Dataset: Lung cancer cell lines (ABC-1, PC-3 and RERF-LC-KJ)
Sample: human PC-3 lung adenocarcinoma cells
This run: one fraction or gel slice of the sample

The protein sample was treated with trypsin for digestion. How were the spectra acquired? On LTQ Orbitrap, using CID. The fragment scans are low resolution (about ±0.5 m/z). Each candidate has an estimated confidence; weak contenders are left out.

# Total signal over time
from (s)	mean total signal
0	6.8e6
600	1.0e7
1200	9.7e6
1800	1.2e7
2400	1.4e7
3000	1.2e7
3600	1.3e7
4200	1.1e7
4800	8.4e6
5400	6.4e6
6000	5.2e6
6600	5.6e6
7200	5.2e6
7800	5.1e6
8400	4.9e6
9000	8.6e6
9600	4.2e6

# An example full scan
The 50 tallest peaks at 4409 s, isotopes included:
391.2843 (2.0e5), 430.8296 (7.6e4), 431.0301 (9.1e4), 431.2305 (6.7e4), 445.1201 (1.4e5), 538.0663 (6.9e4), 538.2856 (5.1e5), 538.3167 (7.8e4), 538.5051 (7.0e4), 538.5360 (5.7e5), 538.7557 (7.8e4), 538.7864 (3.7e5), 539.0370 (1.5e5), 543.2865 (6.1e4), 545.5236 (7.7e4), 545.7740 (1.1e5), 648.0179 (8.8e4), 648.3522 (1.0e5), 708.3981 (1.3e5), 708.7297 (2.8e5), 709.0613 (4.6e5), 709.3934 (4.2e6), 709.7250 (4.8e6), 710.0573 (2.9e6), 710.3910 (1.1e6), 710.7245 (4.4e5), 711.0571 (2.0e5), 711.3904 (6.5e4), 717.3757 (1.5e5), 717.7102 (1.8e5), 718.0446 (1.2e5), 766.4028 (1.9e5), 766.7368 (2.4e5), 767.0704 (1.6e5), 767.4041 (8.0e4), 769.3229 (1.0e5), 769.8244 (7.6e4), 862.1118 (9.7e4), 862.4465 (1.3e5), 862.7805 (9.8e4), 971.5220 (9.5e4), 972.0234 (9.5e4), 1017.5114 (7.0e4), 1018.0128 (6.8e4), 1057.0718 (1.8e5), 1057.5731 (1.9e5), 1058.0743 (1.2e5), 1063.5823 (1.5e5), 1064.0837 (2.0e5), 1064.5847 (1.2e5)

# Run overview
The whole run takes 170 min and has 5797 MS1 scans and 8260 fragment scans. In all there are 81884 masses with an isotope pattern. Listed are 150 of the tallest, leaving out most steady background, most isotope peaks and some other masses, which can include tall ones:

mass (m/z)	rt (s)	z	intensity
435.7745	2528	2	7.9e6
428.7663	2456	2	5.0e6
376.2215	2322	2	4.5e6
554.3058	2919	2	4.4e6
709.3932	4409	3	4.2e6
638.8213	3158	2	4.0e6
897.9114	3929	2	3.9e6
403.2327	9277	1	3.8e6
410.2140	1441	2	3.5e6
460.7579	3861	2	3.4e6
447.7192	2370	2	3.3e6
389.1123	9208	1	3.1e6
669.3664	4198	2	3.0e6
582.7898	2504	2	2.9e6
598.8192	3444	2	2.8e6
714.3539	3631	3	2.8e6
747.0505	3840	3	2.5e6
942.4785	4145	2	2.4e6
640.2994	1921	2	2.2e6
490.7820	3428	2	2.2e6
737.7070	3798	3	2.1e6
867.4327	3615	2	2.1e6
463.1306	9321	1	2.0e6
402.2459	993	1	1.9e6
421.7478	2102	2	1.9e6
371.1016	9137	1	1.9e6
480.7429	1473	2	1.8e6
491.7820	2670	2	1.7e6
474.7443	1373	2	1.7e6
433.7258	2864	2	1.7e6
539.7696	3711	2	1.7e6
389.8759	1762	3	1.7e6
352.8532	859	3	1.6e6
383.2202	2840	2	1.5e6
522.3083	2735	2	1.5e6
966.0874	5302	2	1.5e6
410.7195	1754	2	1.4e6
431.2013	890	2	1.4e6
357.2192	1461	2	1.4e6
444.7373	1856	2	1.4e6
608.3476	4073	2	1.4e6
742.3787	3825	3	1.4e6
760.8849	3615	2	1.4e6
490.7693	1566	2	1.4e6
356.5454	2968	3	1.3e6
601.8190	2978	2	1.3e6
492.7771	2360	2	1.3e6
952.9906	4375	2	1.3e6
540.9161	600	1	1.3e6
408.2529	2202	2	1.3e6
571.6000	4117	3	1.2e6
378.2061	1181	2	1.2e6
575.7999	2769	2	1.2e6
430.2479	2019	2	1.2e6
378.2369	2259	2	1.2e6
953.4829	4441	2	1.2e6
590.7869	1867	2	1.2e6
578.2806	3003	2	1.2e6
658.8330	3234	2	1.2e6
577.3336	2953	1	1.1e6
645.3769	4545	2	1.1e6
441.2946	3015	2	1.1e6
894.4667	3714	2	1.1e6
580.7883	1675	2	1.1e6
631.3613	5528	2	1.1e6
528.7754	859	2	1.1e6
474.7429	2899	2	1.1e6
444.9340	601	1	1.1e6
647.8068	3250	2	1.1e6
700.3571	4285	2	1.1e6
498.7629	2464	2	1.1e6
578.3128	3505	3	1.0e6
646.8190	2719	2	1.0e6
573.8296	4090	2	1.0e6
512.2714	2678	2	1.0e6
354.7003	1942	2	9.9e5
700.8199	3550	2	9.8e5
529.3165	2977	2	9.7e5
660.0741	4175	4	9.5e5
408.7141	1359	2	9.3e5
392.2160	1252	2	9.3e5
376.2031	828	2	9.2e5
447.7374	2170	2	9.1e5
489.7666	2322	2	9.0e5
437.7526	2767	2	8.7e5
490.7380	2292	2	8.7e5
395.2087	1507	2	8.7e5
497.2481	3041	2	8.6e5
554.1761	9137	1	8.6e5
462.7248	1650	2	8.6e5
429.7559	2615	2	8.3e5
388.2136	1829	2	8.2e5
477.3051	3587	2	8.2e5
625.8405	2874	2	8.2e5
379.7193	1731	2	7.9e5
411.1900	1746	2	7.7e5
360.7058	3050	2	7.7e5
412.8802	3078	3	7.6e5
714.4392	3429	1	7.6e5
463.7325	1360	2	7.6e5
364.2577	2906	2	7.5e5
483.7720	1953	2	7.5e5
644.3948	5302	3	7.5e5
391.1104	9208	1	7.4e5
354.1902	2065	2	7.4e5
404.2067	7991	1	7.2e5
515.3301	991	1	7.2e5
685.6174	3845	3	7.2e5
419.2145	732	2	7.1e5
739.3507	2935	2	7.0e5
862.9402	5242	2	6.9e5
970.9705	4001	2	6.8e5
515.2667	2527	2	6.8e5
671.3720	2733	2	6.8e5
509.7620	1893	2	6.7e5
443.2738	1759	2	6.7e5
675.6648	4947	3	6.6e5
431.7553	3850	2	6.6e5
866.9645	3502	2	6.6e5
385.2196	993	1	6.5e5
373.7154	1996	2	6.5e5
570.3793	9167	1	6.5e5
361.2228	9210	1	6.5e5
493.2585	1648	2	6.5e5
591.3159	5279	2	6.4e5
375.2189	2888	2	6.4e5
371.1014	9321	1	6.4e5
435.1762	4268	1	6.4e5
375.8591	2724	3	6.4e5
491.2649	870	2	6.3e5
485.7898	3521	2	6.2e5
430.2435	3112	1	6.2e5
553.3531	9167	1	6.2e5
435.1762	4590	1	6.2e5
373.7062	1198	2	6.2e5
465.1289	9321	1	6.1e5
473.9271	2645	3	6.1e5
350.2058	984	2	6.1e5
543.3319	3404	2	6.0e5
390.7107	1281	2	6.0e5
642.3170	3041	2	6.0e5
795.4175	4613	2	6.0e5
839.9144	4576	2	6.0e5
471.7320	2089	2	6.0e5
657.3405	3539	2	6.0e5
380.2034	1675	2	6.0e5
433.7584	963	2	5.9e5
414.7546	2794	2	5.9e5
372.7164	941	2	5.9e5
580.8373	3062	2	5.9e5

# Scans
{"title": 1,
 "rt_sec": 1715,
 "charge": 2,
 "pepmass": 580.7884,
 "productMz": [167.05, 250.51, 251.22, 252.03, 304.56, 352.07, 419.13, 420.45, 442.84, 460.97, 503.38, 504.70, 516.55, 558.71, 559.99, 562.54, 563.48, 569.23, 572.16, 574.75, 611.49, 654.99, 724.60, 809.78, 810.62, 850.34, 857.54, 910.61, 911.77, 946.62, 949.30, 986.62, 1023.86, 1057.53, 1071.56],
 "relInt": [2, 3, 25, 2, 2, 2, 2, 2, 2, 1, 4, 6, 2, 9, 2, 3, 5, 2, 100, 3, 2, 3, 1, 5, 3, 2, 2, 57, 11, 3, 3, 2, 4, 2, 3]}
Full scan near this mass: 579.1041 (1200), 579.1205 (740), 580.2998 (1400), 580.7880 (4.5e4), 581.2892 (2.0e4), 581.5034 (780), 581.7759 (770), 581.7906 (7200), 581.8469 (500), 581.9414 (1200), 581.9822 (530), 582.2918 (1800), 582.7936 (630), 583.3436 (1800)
Peptide call: HLTYENVER
Probability: 95%
Fragment matches: 809.78 y6, 910.61 y7, 1023.86 y8, 251.22 b2, 857.54 b7, 986.62 b8, 503.38 y8-H2O++, 572.16 precursor-H2O++, 810.62 y6 M+1, 911.77 y7 M+1

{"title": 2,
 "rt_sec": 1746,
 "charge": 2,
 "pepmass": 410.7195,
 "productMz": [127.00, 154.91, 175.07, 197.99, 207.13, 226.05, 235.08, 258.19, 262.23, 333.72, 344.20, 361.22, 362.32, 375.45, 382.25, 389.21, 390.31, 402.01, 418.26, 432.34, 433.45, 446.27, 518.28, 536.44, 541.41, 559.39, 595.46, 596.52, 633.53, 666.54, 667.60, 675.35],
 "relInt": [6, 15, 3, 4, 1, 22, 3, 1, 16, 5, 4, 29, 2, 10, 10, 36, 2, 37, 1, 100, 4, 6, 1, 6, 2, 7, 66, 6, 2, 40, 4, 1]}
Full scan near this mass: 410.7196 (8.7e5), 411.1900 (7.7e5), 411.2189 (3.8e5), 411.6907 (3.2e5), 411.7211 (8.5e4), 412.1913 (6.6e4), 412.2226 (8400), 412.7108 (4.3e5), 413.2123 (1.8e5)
Peptide call: GPAYGLSR
Probability: 99%
Fragment matches: 175.07 y1, 262.23 y2, 375.45 y3, 432.34 y4, 595.46 y5, 666.54 y6, 333.72 y6++, 382.25 y7++, 154.91 b2, 226.05 b3, 389.21 b4, 446.27 b5, 559.39 b6, 541.41 b6-H2O, 127.00 a2, 361.22 a4, 402.01 precursor-H2O++, 390.31 b4 M+1, 433.45 y4 M+1, 596.52 y5 M+1, 667.60 y6 M+1

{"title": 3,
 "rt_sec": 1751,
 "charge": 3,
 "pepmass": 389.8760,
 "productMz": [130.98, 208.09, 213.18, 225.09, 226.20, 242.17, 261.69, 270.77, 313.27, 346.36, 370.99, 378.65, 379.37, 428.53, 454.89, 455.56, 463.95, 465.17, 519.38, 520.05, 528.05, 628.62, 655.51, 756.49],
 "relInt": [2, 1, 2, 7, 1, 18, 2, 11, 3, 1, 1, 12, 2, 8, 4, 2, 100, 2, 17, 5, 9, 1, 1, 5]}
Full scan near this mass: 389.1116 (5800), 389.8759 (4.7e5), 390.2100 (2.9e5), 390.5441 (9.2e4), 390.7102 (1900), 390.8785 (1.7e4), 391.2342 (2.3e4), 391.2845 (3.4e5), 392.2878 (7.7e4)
Peptide call: LQAVTDDHIR
Probability: 99%
Fragment matches: 270.77 y4++, 655.51 y5, 756.49 y6, 378.65 y6++, 428.53 y7++, 463.95 y8++, 528.05 y9++, 242.17 b2, 313.27 b3, 454.89 y8-H2O++, 225.09 b2-NH3

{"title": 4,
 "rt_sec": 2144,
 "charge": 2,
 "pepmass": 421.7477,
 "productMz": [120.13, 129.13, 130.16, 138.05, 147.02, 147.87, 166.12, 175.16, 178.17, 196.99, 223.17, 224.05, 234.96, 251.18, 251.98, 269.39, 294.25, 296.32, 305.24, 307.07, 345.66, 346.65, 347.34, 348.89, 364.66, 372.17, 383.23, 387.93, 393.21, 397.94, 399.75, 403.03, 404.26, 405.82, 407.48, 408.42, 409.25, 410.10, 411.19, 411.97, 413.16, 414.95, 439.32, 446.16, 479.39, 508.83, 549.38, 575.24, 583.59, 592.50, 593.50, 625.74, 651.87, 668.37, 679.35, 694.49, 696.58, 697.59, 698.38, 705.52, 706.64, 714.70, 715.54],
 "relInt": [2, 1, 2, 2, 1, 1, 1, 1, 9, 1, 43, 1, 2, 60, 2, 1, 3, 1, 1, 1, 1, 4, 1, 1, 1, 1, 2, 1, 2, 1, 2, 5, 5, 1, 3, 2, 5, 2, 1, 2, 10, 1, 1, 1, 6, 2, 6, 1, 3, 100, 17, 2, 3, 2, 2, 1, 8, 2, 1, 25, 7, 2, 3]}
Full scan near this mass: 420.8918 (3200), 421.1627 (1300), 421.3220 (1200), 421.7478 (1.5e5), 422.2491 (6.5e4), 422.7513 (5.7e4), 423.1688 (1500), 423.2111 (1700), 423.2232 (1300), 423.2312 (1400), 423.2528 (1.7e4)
Peptide call: HILANFK
Probability: 95%
Fragment matches: 294.25 y2, 479.39 y4, 592.50 y5, 705.52 y6, 251.18 b2, 549.38 b5, 696.58 b6, 223.17 a2, 413.16 precursor-H2O++, 593.50 y5 M+1, 697.59 b6 M+1, 706.64 y6 M+1

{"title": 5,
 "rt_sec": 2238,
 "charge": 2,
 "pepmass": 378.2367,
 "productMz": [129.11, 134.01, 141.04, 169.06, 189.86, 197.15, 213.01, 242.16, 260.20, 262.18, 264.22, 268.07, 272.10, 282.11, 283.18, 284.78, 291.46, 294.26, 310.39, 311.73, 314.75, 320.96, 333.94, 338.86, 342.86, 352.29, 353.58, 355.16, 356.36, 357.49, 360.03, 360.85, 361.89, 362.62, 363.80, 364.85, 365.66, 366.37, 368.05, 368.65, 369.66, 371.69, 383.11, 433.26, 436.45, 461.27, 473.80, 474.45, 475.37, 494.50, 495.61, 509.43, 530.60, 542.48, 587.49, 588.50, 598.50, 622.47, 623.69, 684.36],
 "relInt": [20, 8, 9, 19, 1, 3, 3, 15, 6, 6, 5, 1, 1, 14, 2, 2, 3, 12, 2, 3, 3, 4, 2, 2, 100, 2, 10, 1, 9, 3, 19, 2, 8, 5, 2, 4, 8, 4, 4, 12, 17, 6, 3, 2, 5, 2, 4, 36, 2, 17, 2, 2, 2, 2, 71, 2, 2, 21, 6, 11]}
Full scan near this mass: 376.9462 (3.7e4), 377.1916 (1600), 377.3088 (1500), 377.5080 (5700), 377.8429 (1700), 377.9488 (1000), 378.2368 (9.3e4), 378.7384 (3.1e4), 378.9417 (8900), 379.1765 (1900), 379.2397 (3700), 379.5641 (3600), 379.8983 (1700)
Peptide call: APLVLKD
Probability: 90%
Fragment matches: 134.01 y1, 262.18 y2, 474.45 y4, 587.49 y5, 294.26 y5++, 684.36 y6, 342.86 y6++, 169.06 b2, 282.11 b3, 494.50 b5, 622.47 b6, 264.22 b3-H2O, 141.04 a2, 475.37 y4 M+1, 495.61 b5 M+1, 588.50 y5 M+1

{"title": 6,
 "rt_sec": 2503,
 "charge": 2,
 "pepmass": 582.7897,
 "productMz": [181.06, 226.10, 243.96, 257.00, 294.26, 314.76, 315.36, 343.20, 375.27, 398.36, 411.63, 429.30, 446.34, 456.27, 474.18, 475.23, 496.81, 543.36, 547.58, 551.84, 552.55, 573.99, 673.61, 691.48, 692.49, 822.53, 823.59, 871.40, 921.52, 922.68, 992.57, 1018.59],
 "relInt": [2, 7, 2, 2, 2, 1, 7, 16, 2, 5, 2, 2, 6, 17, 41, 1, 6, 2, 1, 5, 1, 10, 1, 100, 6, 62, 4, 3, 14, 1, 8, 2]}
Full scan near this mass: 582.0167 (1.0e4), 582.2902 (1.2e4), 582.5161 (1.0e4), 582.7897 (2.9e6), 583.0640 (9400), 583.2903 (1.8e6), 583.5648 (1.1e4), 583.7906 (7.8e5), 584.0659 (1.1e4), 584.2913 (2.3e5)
Peptide call: ATAVMPDGQFK
Probability: 99%
Fragment matches: 294.26 y2, 691.48 y6, 822.53 y7, 411.63 y7++, 921.52 y8, 992.57 y9, 496.81 y9++, 243.96 b3, 343.20 b4, 474.18 b5, 871.40 b9, 1018.59 b10, 226.10 b3-H2O, 456.27 b5-H2O, 315.36 a4, 446.34 a5, 573.99 precursor-H2O++, 475.23 b5 M+1, 692.49 y6 M+1, 823.59 y7 M+1, 922.68 y8 M+1

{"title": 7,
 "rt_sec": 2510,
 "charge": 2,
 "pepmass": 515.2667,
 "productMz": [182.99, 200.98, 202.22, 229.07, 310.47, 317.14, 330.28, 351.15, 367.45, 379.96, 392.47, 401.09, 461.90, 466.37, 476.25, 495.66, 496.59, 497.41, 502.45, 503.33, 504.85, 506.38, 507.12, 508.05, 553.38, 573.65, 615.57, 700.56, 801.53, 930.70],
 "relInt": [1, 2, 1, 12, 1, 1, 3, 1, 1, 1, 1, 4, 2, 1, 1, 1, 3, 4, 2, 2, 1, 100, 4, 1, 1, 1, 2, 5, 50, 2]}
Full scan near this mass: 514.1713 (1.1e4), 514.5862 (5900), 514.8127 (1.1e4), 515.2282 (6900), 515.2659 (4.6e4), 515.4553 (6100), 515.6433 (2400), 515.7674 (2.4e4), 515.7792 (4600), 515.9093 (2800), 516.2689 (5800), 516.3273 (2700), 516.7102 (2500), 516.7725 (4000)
Peptide call: VETFSGVYK
Probability: 99%
Fragment matches: 700.56 y6, 801.53 y7, 229.07 b2, 330.28 b3, 200.98 a2, 506.38 precursor-H2O++

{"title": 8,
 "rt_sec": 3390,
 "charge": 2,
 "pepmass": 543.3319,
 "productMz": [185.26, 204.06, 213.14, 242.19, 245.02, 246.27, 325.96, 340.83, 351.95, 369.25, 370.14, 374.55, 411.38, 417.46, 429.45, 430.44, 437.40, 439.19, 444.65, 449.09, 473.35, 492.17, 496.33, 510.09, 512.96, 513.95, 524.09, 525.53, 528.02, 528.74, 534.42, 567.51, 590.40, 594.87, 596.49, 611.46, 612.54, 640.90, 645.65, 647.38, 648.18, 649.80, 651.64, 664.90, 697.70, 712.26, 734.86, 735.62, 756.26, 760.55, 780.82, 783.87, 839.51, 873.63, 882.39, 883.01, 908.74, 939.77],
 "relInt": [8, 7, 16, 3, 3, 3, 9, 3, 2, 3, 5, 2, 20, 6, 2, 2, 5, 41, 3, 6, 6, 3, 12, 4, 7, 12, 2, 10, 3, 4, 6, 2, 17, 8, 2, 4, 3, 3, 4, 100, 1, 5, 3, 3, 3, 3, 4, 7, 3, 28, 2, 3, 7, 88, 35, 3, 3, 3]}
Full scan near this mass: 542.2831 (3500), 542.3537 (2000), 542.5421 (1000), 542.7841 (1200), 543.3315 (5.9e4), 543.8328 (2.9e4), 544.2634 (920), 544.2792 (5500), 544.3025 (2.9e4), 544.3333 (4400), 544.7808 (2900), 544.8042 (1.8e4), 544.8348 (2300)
Peptide call: LVLLGESAVGK
Probability: 99%
Fragment matches: 204.06 y2, 590.40 y6, 647.38 y7, 760.55 y8, 873.63 y9, 213.14 b2, 325.96 b3, 439.19 b4, 496.33 b5, 712.26 b7, 882.39 b9, 185.26 a2, 411.38 a4

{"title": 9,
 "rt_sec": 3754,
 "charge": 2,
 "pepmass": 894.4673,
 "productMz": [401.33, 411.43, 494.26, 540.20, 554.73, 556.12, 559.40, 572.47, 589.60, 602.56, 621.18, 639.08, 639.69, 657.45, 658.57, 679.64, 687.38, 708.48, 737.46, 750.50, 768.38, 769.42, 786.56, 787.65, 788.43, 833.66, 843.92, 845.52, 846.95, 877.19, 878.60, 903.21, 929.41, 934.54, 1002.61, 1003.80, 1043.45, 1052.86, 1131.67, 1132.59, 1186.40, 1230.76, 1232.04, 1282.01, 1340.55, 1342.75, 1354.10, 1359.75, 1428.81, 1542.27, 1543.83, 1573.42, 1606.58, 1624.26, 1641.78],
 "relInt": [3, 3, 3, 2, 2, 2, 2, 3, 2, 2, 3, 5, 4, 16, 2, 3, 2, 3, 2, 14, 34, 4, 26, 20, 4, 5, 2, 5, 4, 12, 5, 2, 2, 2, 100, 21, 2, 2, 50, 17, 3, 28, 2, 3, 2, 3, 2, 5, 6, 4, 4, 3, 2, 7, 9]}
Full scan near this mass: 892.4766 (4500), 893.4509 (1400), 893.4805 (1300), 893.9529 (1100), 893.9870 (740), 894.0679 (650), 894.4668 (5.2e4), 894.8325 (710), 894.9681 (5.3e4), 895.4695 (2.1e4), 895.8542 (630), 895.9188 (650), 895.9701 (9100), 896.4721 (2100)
Peptide call: TITLEVEPSDTIENVK
Probability: 99%
Fragment matches: 602.56 y5, 1002.61 y9, 1131.67 y10, 1230.76 y11, 1359.75 y12, 657.45 b6, 786.56 b7, 1428.81 b13, 1641.78 b15, 1342.75 y12-NH3, 411.43 b4-H2O, 768.38 b7-H2O, 401.33 a4, 658.57 b6 M+1, 769.42 b7-H2O M+1, 1003.80 y9 M+1, 1132.59 y10 M+1

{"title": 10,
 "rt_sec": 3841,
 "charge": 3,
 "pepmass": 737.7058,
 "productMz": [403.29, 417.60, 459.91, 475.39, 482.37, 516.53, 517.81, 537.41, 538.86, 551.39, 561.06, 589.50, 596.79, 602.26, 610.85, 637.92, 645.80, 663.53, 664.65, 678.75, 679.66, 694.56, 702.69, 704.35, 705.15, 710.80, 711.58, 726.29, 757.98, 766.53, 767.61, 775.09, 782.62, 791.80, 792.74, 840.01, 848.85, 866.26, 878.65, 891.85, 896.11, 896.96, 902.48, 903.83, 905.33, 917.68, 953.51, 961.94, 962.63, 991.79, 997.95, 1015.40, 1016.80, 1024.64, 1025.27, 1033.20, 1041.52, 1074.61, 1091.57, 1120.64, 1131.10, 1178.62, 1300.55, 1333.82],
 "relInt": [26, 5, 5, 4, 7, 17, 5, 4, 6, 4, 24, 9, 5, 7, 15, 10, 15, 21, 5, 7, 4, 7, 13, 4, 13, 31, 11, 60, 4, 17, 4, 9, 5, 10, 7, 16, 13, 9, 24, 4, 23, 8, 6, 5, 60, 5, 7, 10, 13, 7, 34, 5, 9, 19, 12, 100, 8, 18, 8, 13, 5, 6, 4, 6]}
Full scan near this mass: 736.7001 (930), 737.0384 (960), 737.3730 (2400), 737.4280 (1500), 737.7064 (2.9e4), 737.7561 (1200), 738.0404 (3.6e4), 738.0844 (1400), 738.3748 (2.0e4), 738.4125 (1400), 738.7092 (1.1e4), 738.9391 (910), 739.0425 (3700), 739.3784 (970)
Peptide call: LGEHNIDVLEGNEQFINAAK
Probability: 99%
Fragment matches: 403.29 y4, 516.53 y5, 663.53 y6, 791.80 y7, 1091.57 y10, 610.85 y11++, 1333.82 y12, 551.39 b5, 878.65 b8, 991.79 b9, 1120.64 b10, 561.06 b10++, 589.50 b11++, 710.80 b13++, 848.85 b15++, 905.33 b16++, 961.94 b17++, 997.95 b18++, 1033.20 b19++, 1016.80 y9-H2O, 896.11 b16-H2O++

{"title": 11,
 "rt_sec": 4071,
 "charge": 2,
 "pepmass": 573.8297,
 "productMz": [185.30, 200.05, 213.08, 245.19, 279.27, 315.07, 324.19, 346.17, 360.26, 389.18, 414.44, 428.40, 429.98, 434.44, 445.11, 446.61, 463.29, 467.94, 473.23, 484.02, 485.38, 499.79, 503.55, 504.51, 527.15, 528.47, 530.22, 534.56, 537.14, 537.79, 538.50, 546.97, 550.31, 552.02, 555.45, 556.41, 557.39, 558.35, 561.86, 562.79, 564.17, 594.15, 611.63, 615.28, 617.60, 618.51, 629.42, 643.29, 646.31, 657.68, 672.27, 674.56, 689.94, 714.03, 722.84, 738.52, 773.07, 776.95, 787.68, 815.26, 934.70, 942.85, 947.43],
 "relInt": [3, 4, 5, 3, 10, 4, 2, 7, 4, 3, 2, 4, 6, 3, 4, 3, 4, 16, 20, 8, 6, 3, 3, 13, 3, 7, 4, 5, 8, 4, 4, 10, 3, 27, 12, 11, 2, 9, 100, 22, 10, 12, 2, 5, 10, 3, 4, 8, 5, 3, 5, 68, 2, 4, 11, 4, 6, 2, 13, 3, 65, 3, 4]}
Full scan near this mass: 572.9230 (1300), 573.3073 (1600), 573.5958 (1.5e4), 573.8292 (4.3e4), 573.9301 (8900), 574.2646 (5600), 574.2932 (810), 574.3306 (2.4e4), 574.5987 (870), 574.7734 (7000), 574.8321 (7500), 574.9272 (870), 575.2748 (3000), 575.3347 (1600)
Peptide call: LVFLGLDNAGK
Probability: 99%
Fragment matches: 504.51 y5, 617.60 y6, 674.56 y7, 787.68 y8, 934.70 y9, 467.94 y9++, 473.23 b4, 185.30 a2, 618.51 y6 M+1

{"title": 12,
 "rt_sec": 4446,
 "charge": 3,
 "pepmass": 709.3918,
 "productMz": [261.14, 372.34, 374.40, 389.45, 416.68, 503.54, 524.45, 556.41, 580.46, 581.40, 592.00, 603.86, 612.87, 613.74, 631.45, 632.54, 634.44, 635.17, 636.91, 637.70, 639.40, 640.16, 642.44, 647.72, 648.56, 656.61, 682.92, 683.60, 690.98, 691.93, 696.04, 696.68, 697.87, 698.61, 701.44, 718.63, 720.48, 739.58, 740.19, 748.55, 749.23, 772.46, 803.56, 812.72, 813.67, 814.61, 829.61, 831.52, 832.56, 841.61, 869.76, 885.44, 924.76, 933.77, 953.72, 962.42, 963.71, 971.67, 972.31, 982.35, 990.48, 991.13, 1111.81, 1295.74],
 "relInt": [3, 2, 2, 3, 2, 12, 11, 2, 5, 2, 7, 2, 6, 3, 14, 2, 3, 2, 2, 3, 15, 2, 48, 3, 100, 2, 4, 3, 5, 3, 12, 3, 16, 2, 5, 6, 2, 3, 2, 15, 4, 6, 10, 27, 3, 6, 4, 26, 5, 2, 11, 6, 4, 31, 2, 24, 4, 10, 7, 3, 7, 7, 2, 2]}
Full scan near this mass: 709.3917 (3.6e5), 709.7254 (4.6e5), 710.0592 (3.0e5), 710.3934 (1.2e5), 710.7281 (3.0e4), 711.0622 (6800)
Peptide call: ALPGQLKPFETLLSQNQGGK
Probability: 99%
Fragment matches: 389.45 y4, 503.54 y5, 631.45 y6, 718.63 y7, 831.52 y8, 971.67 y18++, 580.46 b6, 592.00 b11++, 648.56 b12++, 748.55 b14++, 812.72 b15++, 869.76 b16++, 933.77 b17++, 962.42 b18++, 372.34 y4-NH3, 814.61 y8-NH3, 642.44 y18-H2O+++, 639.40 b12-H2O++, 696.04 b13-H2O++, 803.56 b15-H2O++, 581.40 b6 M+1, 632.54 y6 M+1, 832.56 y8 M+1

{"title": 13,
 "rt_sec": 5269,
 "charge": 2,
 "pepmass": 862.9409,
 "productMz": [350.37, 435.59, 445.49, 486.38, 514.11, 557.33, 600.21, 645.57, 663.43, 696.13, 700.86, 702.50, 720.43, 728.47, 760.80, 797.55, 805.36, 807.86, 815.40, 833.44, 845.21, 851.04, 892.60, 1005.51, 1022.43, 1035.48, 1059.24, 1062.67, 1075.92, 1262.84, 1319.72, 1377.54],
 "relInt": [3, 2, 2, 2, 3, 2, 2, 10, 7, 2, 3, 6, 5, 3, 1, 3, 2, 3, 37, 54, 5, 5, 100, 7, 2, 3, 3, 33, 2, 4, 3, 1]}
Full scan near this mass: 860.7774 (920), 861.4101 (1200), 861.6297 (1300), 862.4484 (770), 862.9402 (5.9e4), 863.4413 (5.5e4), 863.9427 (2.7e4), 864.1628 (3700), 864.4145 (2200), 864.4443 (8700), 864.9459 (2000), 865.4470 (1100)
Peptide call: EFADSLGIPFLETSAK
Probability: 90%
Fragment matches: 892.60 y8, 1005.51 y9, 1062.67 y10, 1262.84 y12, 663.43 b6, 720.43 b7, 833.44 b8, 1319.72 b12, 645.57 b6-H2O, 702.50 b7-H2O, 815.40 b8-H2O

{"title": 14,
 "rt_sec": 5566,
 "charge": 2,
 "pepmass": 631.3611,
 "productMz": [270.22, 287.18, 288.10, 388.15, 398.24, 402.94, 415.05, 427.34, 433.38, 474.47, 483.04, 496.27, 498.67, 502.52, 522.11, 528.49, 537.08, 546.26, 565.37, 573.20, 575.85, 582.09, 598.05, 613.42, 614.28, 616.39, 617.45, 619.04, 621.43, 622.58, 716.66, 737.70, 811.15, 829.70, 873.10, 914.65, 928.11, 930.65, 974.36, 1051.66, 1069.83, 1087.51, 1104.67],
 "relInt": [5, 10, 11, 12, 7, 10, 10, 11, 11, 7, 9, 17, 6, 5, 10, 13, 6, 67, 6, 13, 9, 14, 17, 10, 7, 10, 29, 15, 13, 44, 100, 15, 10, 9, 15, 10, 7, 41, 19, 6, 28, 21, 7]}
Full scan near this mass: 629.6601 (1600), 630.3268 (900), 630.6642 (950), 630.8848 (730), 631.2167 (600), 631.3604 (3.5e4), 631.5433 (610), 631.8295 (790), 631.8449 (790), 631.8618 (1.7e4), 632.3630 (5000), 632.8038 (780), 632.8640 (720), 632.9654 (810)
Peptide call: AFLTLAEDILR
Probability: 99%
Fragment matches: 288.10 y2, 716.66 y6, 829.70 y7, 930.65 y8, 433.38 b4, 546.26 b5, 617.45 b6, 974.36 b9, 1087.51 b10, 270.22 y2-H2O, 415.05 b4-H2O or y7++, 622.58 precursor-H2O++

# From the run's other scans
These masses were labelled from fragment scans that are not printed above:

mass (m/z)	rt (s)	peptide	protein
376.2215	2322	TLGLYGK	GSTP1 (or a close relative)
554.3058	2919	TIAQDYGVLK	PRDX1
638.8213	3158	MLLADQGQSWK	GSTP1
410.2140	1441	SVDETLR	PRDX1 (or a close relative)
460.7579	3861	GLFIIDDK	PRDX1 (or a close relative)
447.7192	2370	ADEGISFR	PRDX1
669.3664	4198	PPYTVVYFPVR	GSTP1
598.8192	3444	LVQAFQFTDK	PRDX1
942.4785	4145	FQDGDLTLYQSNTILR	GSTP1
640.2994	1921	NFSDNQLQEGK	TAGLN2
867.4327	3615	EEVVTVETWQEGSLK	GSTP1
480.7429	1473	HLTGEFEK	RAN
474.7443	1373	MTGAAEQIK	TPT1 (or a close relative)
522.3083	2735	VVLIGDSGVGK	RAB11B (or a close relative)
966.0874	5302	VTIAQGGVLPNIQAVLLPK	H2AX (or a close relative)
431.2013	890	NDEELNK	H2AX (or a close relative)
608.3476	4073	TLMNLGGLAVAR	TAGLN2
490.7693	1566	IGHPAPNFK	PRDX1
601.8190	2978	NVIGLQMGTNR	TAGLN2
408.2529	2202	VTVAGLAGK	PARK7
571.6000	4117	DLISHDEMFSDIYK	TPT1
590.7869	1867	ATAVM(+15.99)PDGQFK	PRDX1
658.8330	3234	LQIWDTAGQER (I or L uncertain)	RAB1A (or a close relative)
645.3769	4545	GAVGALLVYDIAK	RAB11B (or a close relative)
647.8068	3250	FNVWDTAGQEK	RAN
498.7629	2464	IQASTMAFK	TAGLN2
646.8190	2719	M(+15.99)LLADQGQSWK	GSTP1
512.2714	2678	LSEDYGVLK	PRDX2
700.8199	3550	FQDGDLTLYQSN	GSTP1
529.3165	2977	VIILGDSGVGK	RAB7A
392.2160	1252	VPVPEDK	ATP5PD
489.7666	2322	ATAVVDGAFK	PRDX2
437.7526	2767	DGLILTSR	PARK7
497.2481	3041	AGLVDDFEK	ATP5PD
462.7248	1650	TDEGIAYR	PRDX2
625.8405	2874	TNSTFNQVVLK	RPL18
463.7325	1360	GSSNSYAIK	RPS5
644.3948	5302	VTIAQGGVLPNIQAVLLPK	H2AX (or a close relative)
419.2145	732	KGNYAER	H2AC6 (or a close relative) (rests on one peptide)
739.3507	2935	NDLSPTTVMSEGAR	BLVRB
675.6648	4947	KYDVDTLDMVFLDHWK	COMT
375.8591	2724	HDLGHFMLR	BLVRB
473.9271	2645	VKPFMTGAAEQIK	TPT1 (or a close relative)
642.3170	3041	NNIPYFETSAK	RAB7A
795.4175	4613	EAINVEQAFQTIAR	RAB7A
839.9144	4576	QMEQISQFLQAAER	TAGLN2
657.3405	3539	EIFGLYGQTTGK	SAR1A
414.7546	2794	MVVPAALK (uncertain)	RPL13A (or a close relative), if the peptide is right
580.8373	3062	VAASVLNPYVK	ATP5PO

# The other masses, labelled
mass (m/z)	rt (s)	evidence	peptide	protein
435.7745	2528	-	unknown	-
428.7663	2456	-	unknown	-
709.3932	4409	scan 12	ALPGQLKPFETLLSQNQGGK	GSTP1
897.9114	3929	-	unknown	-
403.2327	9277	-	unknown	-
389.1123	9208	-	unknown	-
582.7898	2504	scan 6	ATAVMPDGQFK	PRDX1
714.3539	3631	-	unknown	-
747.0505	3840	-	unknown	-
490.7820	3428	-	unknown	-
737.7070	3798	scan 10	LGEHNIDVLEGNEQFINAAK	Trypsin (P00761) of Sus scrofa, a contaminant
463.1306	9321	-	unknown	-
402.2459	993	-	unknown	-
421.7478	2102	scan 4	HILANFK	TPT1 (or a close relative)
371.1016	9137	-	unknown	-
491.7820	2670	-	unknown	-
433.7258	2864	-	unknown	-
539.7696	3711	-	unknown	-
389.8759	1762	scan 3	LQAVTDDHIR	BLVRB
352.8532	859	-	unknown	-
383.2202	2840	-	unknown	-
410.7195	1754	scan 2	GPAYGLSR	TAGLN2
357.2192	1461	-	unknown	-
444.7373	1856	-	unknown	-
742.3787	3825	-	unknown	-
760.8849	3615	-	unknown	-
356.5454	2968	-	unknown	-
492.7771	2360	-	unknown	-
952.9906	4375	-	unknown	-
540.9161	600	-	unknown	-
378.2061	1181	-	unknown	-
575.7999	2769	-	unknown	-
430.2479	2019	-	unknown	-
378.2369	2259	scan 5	APLVLKD	PARK7
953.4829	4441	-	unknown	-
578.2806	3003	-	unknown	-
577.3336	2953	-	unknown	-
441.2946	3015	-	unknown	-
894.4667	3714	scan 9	TITLEVEPSDTIENVK	UBA52 (or a close relative)
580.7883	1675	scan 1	HLTYENVER	RAB11B (or a close relative)
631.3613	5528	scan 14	AFLTLAEDILR	RAB10
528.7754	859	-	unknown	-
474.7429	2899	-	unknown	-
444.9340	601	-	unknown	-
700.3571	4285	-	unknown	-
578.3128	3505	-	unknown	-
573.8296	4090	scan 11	LVFLGLDNAGK	SAR1A (or a close relative)
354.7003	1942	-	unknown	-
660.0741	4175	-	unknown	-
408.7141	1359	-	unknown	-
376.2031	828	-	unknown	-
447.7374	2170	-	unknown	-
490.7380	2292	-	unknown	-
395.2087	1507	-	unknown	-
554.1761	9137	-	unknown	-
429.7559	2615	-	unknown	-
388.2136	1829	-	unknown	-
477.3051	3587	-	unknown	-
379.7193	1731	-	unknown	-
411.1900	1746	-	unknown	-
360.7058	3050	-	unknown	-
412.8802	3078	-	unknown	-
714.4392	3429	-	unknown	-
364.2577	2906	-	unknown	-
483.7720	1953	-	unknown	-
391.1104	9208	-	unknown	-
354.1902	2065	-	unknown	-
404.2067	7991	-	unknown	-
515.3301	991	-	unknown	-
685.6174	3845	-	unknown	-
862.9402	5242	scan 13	EFADSLGIPFLETSAK	RAB1A (or a close relative)
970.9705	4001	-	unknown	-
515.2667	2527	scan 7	VETFSGVYK	RPS7
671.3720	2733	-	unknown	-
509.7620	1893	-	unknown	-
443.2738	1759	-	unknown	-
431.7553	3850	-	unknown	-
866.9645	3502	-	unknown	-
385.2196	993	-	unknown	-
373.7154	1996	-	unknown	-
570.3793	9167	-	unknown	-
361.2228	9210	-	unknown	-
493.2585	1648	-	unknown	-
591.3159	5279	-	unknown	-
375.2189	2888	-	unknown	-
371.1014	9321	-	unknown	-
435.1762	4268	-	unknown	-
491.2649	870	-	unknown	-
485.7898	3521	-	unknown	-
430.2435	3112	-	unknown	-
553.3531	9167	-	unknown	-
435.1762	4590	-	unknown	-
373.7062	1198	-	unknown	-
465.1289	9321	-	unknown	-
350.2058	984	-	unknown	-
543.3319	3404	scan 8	LVLLGESAVGK	RAB5C (or a close relative)
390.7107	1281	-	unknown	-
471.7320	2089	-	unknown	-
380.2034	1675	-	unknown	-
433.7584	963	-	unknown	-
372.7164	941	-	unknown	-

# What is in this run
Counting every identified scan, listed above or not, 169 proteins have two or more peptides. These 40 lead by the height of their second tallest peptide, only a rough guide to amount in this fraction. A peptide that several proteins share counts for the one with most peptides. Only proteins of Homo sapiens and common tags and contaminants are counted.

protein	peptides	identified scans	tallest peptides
Glutathione S-transferase P (GSTP1, P09211)	17	73	4.5e6 4.2e6 4.0e6
Peroxiredoxin-1 (PRDX1, Q06830)	13	32	4.4e6 3.5e6 3.4e6
Histone H2AX (H2AX, P16104) (or a close relative)	6	11	4.2e6 2.8e6 1.5e6
Trypsin (P00761, Sus scrofa), a common contaminant	5	11	7.2e6 2.1e6 1.8e6
GTP-binding nuclear protein Ran (RAN, P62826)	9	12	1.9e6 1.8e6 1.5e6
Translationally-controlled tumor protein (TPT1, P13693)	8	14	1.9e6 1.7e6 1.2e6
Transgelin-2 (TAGLN2, P37802)	14	30	2.2e6 1.4e6 1.4e6
Ubiquitin-ribosomal protein eL40 fusion protein (UBA52, P62987) (or a close relative)	5	6	2.4e6 1.4e6 1.1e6
Ras-related protein Rab-1A (RAB1A, P62820)	9	14	1.6e6 1.2e6 6.9e5
Parkinson disease protein 7 (PARK7, Q99497)	7	9	1.3e6 1.2e6 8.7e5
Ras-related protein Rab-11B (RAB11B, Q15907)	11	15	1.5e6 1.1e6 1.1e6
Large ribosomal subunit protein eL18 (RPL18, Q07020)	7	8	1.3e6 1.1e6 8.2e5
Flavin reductase (NADPH) (BLVRB, P30043)	6	17	1.7e6 9.6e5 7.0e5
Peroxiredoxin-2 (PRDX2, P32119)	6	7	1.0e6 9.0e5 8.6e5
ATP synthase peripheral stalk subunit d, mitochondrial (ATP5PD, O75947)	8	9	9.3e5 8.6e5 2.9e5
Ras-related protein Rab-7a (RAB7A, P51149)	11	14	9.7e5 7.6e5 6.0e5
Small ribosomal subunit protein eS7 (RPS7, P62081)	6	10	1.3e6 6.8e5 5.7e5
Small COPII coat GTPase SAR1A (SAR1A, Q9NR31)	3	3	1.0e6 6.0e5 5.2e4
Large ribosomal subunit protein uL13 (RPL13A, P40429)	5	6	6.1e5 5.9e5 3.4e5
Thioredoxin-dependent peroxide reductase, mitochondrial (PRDX3, P30048)	6	7	5.9e5 5.1e5 3.7e5
Ras-related protein Rab-10 (RAB10, P61026)	7	10	1.1e6 4.7e5 4.2e5
ATP synthase peripheral stalk subunit OSCP, mitochondrial (ATP5PO, P48047)	7	8	5.9e5 4.6e5 3.8e5
Proteasome subunit beta type-5 (PSMB5, P28074)	10	11	5.4e5 4.3e5 3.7e5
Protein FAM3C (FAM3C, Q92520)	7	9	4.3e5 3.9e5 3.6e5
Membrane-associated progesterone receptor component 1 (PGRMC1, O00264)	5	6	4.3e5 3.8e5 2.8e5
Small ribosomal subunit protein uS4 (RPS9, P46781)	6	6	3.6e5 3.4e5 3.3e5
ATP synthase peripheral stalk subunit b, mitochondrial (ATP5PB, P24539)	7	10	4.8e5 3.3e5 3.0e5
Phosphatidylethanolamine-binding protein 1 (PEBP1, P30086)	4	5	4.8e5 3.3e5 2.9e5
Ubiquitin-conjugating enzyme E2 K (UBE2K, P61086)	6	6	3.5e5 3.2e5 2.6e5
GrpE protein homolog 1, mitochondrial (GRPEL1, Q9HAV7)	7	8	3.4e5 3.0e5 1.9e5
Histone H2B type 3-B (H2BC26, Q8N257) (or a close relative)	3	3	3.9e5 3.0e5 4.9e4
Proteasome subunit beta type-1 (PSMB1, P20618)	5	7	3.1e5 2.9e5 2.3e5
Large ribosomal subunit protein eL15 (RPL15, P61313)	6	6	3.8e5 2.9e5 2.5e5
Prefoldin subunit 3 (VBP1, P61758)	6	7	3.3e5 2.8e5 2.1e5
Proteasome subunit alpha type-2 (PSMA2, P25787)	7	9	4.1e5 2.7e5 1.8e5
Proteasome subunit beta type-6 (PSMB6, P28072)	4	4	3.2e5 2.6e5 1.7e5
Tumor protein D52 (TPD52, P55327)	3	4	3.0e5 2.5e5 2.0e5
Large ribosomal subunit protein uL6 (RPL9, P32969)	8	11	6.7e5 2.4e5 1.8e5
NADH dehydrogenase [ubiquinone] flavoprotein 2, mitochondrial (NDUFV2, P19404)	5	5	3.4e5 2.4e5 1.3e5
Ras-related protein Rab-5C (RAB5C, P51148)	9	11	6.0e5 2.2e5 2.1e5